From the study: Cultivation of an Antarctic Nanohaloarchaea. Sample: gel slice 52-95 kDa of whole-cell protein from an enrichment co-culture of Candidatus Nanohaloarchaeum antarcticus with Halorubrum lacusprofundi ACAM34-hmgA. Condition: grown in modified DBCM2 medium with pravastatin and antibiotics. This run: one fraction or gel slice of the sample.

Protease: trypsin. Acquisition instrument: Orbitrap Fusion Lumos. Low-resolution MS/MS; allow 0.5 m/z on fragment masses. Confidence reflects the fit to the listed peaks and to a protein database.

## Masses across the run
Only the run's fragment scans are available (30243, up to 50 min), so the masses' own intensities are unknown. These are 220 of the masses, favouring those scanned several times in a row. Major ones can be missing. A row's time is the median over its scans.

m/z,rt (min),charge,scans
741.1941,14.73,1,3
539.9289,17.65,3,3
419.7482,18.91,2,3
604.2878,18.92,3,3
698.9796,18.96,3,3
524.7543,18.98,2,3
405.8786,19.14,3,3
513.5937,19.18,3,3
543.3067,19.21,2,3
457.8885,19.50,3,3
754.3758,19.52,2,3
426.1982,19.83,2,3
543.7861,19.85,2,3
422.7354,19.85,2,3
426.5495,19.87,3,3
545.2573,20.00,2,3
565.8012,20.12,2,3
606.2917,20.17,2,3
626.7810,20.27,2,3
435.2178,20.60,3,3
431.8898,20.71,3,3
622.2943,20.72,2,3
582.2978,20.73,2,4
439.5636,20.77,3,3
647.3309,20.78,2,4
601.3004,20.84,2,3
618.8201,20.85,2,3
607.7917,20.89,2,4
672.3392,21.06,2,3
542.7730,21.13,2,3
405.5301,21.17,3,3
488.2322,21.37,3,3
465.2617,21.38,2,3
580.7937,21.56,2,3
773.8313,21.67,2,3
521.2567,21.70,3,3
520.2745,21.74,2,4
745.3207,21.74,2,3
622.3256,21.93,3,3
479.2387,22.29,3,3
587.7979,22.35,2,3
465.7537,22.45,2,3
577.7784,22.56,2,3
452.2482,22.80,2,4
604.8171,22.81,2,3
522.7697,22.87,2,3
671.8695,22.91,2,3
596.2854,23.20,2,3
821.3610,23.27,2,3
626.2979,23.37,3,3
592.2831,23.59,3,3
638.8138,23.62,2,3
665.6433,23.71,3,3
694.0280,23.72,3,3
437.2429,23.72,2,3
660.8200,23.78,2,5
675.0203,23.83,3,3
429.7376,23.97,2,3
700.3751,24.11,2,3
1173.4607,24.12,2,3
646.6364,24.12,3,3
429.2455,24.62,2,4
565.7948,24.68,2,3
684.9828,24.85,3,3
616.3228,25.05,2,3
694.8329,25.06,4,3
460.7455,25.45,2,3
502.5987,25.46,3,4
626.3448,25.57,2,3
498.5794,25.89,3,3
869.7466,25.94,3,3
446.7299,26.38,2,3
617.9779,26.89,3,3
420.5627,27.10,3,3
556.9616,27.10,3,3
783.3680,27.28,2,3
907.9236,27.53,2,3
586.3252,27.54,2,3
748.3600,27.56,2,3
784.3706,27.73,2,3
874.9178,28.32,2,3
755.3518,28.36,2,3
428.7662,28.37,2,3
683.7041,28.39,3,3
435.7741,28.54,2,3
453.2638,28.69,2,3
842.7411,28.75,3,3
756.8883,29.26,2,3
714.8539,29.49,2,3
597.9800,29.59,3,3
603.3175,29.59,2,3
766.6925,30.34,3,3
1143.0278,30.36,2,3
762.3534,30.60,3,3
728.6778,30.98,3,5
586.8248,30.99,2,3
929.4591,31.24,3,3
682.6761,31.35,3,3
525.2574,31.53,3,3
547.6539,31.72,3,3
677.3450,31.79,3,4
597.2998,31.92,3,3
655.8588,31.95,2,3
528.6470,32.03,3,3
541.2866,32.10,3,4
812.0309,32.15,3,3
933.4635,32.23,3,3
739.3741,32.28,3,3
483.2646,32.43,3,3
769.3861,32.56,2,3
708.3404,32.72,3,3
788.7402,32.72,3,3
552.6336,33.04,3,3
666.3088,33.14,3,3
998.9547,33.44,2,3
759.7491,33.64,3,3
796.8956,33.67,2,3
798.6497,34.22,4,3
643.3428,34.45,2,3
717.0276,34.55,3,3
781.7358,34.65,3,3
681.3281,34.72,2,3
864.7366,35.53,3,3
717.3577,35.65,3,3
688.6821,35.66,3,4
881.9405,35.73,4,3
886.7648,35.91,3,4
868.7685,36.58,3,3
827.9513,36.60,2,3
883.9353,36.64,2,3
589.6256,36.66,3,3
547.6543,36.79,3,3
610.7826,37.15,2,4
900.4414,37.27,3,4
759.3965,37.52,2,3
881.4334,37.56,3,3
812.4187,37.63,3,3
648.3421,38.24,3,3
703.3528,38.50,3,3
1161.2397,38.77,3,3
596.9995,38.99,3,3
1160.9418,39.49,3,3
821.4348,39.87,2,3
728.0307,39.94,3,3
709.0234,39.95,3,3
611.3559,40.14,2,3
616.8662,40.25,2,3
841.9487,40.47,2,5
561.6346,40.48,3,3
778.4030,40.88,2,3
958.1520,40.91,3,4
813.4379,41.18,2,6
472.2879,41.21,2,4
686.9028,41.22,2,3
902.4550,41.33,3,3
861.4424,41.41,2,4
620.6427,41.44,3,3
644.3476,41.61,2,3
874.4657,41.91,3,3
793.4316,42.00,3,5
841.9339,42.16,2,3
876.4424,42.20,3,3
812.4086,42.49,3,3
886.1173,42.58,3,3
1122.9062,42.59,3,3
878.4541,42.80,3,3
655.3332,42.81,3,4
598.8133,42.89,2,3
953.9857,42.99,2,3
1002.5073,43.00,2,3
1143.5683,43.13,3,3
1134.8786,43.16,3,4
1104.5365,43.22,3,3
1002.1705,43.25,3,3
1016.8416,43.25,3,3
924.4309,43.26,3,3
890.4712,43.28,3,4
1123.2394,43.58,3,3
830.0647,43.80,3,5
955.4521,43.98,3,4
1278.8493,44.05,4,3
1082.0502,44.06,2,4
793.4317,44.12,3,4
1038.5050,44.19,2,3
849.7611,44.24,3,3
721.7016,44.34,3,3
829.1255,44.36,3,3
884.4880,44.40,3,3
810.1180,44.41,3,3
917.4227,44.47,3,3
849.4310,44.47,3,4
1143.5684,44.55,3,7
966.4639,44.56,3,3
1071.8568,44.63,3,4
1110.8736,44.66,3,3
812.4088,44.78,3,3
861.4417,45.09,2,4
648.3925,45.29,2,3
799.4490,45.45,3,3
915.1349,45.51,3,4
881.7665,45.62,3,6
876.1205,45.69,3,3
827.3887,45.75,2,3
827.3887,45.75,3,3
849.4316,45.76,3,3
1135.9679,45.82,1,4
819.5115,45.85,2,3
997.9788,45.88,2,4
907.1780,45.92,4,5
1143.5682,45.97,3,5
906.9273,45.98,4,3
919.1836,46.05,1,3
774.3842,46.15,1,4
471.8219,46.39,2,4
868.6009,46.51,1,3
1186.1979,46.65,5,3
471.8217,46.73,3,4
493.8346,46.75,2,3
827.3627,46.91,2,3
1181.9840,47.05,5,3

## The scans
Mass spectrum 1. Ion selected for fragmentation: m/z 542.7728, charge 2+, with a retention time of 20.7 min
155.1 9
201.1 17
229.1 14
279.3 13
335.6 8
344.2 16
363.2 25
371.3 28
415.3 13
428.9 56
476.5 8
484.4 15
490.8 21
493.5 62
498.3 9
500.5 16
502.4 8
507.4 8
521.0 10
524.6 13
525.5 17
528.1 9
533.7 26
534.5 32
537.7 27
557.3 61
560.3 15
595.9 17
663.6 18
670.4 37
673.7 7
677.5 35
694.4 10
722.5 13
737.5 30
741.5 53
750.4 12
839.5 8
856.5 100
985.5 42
ID: VEDALH[Carbamidomethyl]STR, probability 90%
Annotation: 363.2 y3, 557.3 y4, 279.3 y4(2+), 670.4 y5, 741.5 y6, 371.3 y6(2+), 856.5 y7, 428.9 y7(2+), 985.5 y8, 493.5 y8(2+), 229.1 b2, 344.2 b3, 415.3 b4, 722.5 b6, 839.5 y7-NH3, 484.4 y8-H2O(2+), 201.1 a2, 694.4 a6, 533.7 parent-H2O(2+)

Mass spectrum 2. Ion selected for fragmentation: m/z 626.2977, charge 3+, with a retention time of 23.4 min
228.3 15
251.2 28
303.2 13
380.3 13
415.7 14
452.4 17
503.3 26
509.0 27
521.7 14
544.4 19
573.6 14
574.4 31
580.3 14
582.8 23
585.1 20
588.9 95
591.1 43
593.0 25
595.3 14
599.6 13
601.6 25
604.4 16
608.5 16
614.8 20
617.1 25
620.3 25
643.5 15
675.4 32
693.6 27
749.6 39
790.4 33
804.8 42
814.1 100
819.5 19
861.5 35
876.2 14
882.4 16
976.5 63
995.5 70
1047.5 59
ID: LHELEAHADADTAAE[Carbamidomethyl]AR, probability 65%
Annotation: 503.3 y4, 574.4 y5, 675.4 y6, 790.4 y7, 861.5 y8, 976.5 y9, 1047.5 y10, 749.6 y14(2+), 814.1 y15(2+), 882.4 y16(2+), 588.9 y16(3+), 251.2 b2, 380.3 b3, 415.7 b7(2+), 509.0 b9(2+), 544.4 b10(2+), 604.4 b5-H2O, 643.5 b12-H2O(2+), 593.0 y11(2+) or b11-H2O(2+)

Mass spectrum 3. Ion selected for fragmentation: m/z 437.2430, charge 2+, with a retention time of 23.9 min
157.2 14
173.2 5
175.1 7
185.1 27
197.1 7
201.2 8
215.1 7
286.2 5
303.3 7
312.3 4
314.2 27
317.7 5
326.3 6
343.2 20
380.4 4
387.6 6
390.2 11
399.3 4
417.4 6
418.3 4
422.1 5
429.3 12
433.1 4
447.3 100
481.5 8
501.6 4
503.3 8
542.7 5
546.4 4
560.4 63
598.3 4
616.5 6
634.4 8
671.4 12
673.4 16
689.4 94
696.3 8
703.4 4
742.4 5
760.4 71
ID: LAEIGSAGR, probability 99%
Annotation: 175.1 y1, 303.3 y3, 390.2 y4, 447.3 y5, 560.4 y6, 689.4 y7, 760.4 y8, 185.1 b2, 314.2 b3, 742.4 y8-H2O, 399.3 a4, 157.2 a2 or y1-H2O, 671.4 y7-H2O or a8

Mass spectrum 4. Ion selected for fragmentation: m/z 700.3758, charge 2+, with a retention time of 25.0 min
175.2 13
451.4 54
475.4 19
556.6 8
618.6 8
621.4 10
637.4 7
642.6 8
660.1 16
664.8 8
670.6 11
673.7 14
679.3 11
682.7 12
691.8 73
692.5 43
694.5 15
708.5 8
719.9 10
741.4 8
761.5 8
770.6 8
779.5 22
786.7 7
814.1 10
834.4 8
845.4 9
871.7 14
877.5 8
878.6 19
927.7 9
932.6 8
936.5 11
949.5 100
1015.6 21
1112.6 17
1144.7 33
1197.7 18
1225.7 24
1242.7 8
ID: VREHVAAADYLR, probability 99%
Annotation: 175.2 y1, 451.4 y3, 637.4 y5, 708.5 y6, 779.5 y7, 878.6 y8, 1015.6 y9, 1144.7 y10, 621.4 b5, 692.5 b6, 834.4 b8, 949.5 b9, 475.4 b9(2+), 1112.6 b10, 1225.7 b11, 761.5 y7-H2O, 932.6 b9-NH3, 1197.7 a11, 691.8 parent-H2O(2+)

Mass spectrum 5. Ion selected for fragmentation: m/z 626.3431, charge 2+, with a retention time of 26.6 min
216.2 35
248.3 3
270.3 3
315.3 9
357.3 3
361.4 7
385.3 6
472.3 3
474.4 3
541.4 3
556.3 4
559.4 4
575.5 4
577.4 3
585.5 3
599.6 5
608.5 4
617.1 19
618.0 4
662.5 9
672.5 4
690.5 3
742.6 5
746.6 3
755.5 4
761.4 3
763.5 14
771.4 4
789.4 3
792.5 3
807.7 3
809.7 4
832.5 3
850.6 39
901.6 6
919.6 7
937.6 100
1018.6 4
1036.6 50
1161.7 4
ID: TNVSSTSTILTK, probability 99%
Annotation: 248.3 y2, 361.4 y3, 474.4 y4, 575.5 y5, 662.5 y6, 763.5 y7, 850.6 y8, 937.6 y9, 1036.6 y10, 216.2 b2, 315.3 b3, 832.5 y8-H2O, 919.6 y9-H2O, 1018.6 y10-H2O, 385.3 b4-NH3, 472.3 b5-NH3, 761.4 b8-NH3, 617.1 parent-H2O(2+)

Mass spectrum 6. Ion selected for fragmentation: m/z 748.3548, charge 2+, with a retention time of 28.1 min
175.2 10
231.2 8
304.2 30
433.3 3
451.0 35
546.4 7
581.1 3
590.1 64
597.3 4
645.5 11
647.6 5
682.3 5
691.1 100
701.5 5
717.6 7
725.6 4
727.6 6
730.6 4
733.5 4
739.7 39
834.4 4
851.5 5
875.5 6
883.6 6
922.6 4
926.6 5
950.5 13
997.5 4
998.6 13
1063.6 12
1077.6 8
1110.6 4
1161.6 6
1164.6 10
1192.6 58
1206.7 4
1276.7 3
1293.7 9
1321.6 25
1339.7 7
ID: DSDYDRVVLEER, probability 99%
Annotation: 175.2 y1, 304.2 y2, 433.3 y3, 546.4 y4, 645.5 y5, 451.0 y7(2+), 590.1 y9(2+), 1293.7 y10, 647.6 y10(2+), 691.1 y11(2+), 851.5 b7, 950.5 b8, 1063.6 b9, 1192.6 b10, 1321.6 b11, 883.6 y7-NH3, 997.5 y8-H2O, 998.6 y8-NH3, 1161.6 y9-NH3, 1276.7 y10-NH3, 834.4 b7-NH3, 922.6 a8, 1164.6 a10, 739.7 parent-H2O(2+)

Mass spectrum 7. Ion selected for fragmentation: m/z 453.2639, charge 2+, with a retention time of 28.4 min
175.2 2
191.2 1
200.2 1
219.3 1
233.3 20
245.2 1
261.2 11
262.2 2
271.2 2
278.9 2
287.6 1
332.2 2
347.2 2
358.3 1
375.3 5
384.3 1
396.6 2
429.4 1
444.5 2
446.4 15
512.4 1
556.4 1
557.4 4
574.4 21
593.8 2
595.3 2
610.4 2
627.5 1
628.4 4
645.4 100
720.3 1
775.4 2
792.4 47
ID: IFAQALSR, probability 99%
Annotation: 262.2 y2, 375.3 y3, 446.4 y4, 574.4 y5, 645.4 y6, 792.4 y7, 261.2 b2, 332.2 b3, 557.4 y5-NH3, 628.4 y6-NH3, 775.4 y7-NH3, 233.3 a2

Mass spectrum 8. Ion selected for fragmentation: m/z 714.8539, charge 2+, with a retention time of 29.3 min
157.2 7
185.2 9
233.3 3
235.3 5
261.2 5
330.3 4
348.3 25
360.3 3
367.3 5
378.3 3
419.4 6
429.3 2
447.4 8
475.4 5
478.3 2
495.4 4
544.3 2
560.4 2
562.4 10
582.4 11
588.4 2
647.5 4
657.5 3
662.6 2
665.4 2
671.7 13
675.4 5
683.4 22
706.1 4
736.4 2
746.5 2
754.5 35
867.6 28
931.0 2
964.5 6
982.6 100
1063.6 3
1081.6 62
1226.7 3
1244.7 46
ID: SPYVDLATSQGYK, probability 99%
Annotation: 367.3 y3, 495.4 y4, 582.4 y5, 683.4 y6, 754.5 y7, 867.6 y8, 982.6 y9, 1081.6 y10, 1244.7 y11, 671.7 y12(2+), 185.2 b2, 348.3 b3, 447.4 b4, 562.4 b5, 675.4 b6, 746.5 b7, 478.3 y4-NH3, 665.4 y6-H2O, 736.4 y7-H2O, 964.5 y9-H2O, 1063.6 y10-H2O, 1226.7 y11-H2O, 330.3 b3-H2O, 429.3 b4-H2O, 544.3 b5-H2O, 657.5 b6-H2O, 157.2 a2, 419.4 a4, 647.5 a6, 706.1 parent-H2O(2+)

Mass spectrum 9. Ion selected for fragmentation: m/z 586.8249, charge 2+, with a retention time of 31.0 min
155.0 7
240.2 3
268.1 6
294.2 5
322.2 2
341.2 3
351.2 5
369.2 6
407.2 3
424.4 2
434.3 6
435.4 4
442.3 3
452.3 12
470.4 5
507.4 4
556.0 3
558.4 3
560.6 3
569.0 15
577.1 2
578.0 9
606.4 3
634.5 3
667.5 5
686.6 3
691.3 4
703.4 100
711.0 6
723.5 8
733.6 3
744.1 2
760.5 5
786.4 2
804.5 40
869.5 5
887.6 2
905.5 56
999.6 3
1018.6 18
ID: GPLTTPVGAGFR, probability 99%
Annotation: 322.2 y2, 507.4 y5, 606.4 y6, 703.4 y7, 804.5 y8, 905.5 y9, 1018.6 y10, 558.4 y11(2+), 155.0 b2, 268.1 b3, 369.2 b4, 470.4 b5, 723.5 b8, 786.4 y8-H2O, 351.2 b4-H2O, 452.3 b5-H2O, 240.2 a3, 341.2 a4, 442.3 a5, 578.0 parent-H2O(2+)

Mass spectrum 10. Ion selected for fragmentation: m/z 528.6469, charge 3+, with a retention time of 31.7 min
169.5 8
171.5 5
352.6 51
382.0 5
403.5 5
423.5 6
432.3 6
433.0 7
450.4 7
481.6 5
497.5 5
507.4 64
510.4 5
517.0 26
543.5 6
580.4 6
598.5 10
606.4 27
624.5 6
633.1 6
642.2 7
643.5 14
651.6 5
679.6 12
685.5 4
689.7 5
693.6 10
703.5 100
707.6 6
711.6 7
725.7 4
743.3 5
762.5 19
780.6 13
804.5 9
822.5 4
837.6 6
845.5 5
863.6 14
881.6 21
Compared with scan 9, the neutral mass is about 411.28 Da heavier. Recurring here: that scan's y5, y6, y7 and y8. Shifted by that mass: that scan's b3 to 679.6 (b7 here), b4 to 780.6 (b8 here), b5 to 881.6 (b9 here).
ID: VAIKGPLTTPVGAGFR, probability 99%
Annotation: 450.4 y4, 507.4 y5, 606.4 y6, 703.5 y7, 352.6 y7(2+), 804.5 y8, 707.6 y14(2+), 679.6 b7, 780.6 b8, 881.6 b9, 685.5 y7-H2O, 762.5 b8-H2O, 863.6 b9-H2O

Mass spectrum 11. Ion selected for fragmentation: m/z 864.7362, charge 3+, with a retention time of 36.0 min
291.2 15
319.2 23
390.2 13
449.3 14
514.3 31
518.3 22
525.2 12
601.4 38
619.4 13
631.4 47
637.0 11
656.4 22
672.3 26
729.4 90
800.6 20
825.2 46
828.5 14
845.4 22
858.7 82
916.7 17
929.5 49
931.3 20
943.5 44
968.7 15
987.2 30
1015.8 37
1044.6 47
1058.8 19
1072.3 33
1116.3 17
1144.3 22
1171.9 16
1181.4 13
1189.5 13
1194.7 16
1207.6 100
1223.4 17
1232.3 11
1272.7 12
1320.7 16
ID: [Carbamidomethyl]-NFAQLVDPDNTIYDAEGASPNGAR, probability 75%
Annotation: 514.3 y5, 601.4 y6, 672.3 y7, 729.4 y8, 929.5 y10, 1044.6 y11, 1207.6 y12, 1320.7 y13, 319.2 b2, 390.2 b3, 518.3 b4, 631.4 b5, 845.4 b7, 1272.7 b11, 637.0 b11(2+), 1189.5 y12-H2O, 828.5 b7-NH3, 291.2 a2

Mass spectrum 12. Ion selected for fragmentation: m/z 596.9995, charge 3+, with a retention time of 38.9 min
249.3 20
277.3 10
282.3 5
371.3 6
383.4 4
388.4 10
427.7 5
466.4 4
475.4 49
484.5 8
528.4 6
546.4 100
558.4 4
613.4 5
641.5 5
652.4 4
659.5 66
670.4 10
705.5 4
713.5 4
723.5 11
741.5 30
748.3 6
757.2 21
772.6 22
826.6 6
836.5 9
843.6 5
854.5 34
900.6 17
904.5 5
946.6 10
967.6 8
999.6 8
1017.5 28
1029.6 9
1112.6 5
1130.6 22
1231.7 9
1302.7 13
ID: YLPLATTEGALLASVNR, probability 99%
Annotation: 388.4 y3, 475.4 y4, 546.4 y5, 659.5 y6, 772.6 y7, 843.6 y8, 900.6 y9, 1029.6 y10, 1231.7 y12, 1302.7 y13, 757.2 y15(2+), 277.3 b2, 558.4 b5, 946.6 b9, 1017.5 b10, 371.3 y3-NH3, 528.4 y5-H2O, 826.6 y8-NH3, 999.6 b10-H2O, 613.4 b12-H2O(2+), 249.3 a2, 1130.6 y11 or b11

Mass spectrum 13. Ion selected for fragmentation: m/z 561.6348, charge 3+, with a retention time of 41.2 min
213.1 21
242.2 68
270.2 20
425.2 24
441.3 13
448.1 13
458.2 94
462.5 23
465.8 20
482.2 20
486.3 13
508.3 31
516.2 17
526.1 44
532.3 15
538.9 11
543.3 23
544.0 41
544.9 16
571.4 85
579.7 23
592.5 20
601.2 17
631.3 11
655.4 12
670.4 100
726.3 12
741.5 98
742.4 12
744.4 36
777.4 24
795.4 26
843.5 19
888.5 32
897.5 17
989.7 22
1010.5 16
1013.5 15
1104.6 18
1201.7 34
ID: [Carbamidomethyl]-LVPDPDTFAVLPWR, probability 45%; LVPD[Carbamidomethyl]PDTFAVLPWR, probability 20%
The fragments leave the site open.
Annotation for the first candidate: 458.2 y3, 571.4 y4, 670.4 y5, 741.5 y6, 888.5 y7, 989.7 y8, 1104.6 y9, 1201.7 y10, 601.2 y10(2+), 270.2 b2, 482.2 b4, 795.4 b7, 1013.5 b9, 441.3 y3-NH3, 486.3 y8-H2O(2+), 544.0 y9-H2O(2+), 592.5 y10-H2O(2+), 777.4 b7-H2O, 242.2 a2, 742.4 y6 isotope

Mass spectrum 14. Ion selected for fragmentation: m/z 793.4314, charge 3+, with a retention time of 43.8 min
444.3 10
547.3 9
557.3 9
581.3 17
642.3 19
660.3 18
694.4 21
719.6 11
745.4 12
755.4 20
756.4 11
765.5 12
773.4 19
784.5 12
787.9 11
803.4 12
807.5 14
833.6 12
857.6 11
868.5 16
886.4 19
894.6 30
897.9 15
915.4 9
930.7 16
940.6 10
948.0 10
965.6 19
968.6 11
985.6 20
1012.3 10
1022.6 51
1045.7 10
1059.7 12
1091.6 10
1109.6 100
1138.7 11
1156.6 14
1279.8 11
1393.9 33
ID: SENTDLIIVGGGISGASLLYTVAK, probability 99%
Annotation: 581.3 y5, 694.4 y6, 807.5 y7, 894.6 y8, 965.6 y9, 1022.6 y10, 1109.6 y11, 1279.8 y13, 1393.9 y15, 803.4 y17(2+), 547.3 b5, 660.3 b6, 773.4 b7, 886.4 b8, 985.6 b9, 1156.6 b12, 1091.6 y11-H2O, 642.3 b6-H2O, 755.4 b7-H2O, 868.5 b8-H2O, 745.4 a7, 787.9 parent-H2O(3+)

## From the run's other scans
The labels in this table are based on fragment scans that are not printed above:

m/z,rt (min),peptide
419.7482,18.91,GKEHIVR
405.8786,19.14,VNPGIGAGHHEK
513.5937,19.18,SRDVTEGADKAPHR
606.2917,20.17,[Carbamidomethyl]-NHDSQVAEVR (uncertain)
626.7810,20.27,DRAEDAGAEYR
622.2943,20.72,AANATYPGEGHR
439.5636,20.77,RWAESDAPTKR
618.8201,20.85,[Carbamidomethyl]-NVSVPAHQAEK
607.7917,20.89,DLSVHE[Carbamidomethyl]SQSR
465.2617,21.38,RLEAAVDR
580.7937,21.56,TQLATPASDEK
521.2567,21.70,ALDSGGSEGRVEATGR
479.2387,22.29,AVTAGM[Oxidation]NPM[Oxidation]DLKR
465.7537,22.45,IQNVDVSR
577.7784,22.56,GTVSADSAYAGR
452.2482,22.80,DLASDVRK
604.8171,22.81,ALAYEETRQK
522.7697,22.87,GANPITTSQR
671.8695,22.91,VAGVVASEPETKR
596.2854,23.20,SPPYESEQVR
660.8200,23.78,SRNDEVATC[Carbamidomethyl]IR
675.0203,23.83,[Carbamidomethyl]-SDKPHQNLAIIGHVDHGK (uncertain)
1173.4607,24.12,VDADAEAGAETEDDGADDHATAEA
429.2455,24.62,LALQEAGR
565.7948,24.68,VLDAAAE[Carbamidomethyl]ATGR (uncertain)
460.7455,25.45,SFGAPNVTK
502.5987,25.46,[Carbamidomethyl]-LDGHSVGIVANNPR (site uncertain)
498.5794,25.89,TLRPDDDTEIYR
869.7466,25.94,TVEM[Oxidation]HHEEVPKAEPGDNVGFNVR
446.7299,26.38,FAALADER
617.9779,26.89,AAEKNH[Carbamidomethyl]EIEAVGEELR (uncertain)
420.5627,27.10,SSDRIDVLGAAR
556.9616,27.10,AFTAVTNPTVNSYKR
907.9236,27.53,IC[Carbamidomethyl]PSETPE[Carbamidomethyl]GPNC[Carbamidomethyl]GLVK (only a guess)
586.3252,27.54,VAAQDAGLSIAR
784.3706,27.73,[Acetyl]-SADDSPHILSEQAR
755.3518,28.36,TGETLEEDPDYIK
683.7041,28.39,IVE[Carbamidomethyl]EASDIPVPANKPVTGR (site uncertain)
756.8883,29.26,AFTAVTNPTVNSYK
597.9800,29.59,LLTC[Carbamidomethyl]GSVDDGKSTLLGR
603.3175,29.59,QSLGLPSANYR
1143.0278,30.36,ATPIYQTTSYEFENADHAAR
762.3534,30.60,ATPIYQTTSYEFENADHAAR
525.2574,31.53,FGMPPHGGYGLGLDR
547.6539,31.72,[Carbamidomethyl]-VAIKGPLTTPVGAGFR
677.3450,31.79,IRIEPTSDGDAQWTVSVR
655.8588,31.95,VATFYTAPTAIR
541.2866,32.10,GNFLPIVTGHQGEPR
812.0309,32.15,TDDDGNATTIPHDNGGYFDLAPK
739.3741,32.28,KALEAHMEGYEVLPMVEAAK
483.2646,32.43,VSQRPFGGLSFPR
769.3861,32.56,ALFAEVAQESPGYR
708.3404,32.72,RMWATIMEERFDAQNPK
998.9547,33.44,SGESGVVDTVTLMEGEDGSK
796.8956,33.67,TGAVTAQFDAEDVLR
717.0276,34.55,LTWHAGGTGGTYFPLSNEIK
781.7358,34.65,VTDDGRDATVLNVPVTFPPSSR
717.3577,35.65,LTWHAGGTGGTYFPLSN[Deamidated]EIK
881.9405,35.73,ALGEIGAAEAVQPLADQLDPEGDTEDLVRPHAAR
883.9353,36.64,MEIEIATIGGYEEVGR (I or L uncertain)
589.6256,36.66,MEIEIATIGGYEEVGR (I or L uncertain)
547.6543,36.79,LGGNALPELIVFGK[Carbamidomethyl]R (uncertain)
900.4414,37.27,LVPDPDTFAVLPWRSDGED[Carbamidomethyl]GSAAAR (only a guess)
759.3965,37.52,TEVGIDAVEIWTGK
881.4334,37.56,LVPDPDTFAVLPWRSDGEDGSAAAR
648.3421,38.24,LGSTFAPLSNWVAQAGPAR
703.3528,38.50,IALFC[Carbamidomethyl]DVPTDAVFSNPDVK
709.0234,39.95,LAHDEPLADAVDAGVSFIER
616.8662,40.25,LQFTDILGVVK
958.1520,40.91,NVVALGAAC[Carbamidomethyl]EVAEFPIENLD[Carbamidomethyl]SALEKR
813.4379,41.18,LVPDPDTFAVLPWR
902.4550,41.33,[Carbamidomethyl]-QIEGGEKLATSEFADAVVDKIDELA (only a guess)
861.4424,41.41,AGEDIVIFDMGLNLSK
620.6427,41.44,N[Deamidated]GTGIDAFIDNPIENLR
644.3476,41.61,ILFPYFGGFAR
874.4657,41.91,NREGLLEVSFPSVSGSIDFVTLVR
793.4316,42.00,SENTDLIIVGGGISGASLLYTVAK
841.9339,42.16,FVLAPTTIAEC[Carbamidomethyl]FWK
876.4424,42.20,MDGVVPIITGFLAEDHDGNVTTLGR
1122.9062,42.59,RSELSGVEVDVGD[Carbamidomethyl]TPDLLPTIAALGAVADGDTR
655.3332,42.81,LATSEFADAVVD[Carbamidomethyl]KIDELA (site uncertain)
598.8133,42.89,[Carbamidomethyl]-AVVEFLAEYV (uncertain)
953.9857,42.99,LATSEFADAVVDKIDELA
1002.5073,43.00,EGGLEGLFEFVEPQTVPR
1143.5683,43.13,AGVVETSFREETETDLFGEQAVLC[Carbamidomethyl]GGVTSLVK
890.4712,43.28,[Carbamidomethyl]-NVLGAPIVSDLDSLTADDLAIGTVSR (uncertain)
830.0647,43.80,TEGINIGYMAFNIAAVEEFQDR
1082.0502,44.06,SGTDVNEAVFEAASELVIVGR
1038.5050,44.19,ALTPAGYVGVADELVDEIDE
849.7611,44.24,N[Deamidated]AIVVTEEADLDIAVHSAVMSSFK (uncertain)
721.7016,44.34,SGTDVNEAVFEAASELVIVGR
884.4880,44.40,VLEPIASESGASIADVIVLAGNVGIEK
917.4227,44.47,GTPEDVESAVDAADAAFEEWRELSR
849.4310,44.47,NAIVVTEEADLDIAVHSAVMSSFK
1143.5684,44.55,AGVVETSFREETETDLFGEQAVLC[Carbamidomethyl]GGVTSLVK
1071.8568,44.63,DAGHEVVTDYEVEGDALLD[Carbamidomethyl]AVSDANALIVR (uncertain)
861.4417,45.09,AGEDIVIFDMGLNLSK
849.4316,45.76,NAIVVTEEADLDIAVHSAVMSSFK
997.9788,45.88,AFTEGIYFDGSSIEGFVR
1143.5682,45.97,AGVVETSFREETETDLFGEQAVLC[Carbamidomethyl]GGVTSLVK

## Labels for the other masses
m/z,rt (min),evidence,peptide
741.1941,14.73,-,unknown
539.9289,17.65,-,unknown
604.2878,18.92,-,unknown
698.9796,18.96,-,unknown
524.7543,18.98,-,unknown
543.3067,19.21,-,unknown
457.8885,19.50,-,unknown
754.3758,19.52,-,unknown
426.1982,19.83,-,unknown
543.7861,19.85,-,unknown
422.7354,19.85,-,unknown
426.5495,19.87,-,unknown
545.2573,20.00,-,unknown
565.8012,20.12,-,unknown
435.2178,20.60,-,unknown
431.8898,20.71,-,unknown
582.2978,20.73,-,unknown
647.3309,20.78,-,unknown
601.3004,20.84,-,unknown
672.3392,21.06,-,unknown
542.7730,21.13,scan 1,VEDALH[Carbamidomethyl]STR
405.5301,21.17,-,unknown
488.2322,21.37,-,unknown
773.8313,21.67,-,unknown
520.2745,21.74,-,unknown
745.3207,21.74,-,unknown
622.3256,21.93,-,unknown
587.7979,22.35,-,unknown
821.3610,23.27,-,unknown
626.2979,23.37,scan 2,LHELEAHADADTAAE[Carbamidomethyl]AR (uncertain)
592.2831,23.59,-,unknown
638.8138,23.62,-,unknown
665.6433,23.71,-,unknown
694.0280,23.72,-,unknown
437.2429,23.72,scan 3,LAEIGSAGR
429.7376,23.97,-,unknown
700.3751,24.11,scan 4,VREHVAAADYLR
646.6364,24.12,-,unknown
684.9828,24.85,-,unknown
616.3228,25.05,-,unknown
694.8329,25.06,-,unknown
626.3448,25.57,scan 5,TNVSSTSTILTK
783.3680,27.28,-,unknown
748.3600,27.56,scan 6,DSDYDRVVLEER
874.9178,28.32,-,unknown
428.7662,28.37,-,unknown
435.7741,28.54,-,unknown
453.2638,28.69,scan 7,IFAQALSR
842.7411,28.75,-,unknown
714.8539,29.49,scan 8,SPYVDLATSQGYK
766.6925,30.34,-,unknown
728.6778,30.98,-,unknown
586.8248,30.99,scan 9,GPLTTPVGAGFR
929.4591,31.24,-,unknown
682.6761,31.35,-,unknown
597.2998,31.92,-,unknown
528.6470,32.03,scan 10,VAIKGPLTTPVGAGFR
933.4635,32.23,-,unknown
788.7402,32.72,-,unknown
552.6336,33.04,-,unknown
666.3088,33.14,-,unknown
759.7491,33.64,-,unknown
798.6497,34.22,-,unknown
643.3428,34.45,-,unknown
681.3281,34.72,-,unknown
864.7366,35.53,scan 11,[Carbamidomethyl]-NFAQLVDPDNTIYDAEGASPNGAR (uncertain)
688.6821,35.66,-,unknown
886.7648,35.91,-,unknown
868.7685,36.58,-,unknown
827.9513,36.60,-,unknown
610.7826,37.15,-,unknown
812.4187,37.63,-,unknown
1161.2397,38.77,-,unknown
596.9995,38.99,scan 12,YLPLATTEGALLASVNR
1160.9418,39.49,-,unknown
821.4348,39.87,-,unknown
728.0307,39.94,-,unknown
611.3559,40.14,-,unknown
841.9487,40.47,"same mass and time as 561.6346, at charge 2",[Carbamidomethyl]-LVPDPDTFAVLPWR (only a guess)
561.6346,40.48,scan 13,[Carbamidomethyl]-LVPDPDTFAVLPWR (only a guess)
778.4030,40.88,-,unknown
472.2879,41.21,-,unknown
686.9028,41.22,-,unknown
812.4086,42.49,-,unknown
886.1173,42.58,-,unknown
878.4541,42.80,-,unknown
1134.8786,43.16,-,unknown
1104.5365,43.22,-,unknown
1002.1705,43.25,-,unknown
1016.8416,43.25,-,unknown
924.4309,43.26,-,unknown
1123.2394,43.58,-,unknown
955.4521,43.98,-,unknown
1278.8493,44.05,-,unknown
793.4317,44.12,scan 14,SENTDLIIVGGGISGASLLYTVAK
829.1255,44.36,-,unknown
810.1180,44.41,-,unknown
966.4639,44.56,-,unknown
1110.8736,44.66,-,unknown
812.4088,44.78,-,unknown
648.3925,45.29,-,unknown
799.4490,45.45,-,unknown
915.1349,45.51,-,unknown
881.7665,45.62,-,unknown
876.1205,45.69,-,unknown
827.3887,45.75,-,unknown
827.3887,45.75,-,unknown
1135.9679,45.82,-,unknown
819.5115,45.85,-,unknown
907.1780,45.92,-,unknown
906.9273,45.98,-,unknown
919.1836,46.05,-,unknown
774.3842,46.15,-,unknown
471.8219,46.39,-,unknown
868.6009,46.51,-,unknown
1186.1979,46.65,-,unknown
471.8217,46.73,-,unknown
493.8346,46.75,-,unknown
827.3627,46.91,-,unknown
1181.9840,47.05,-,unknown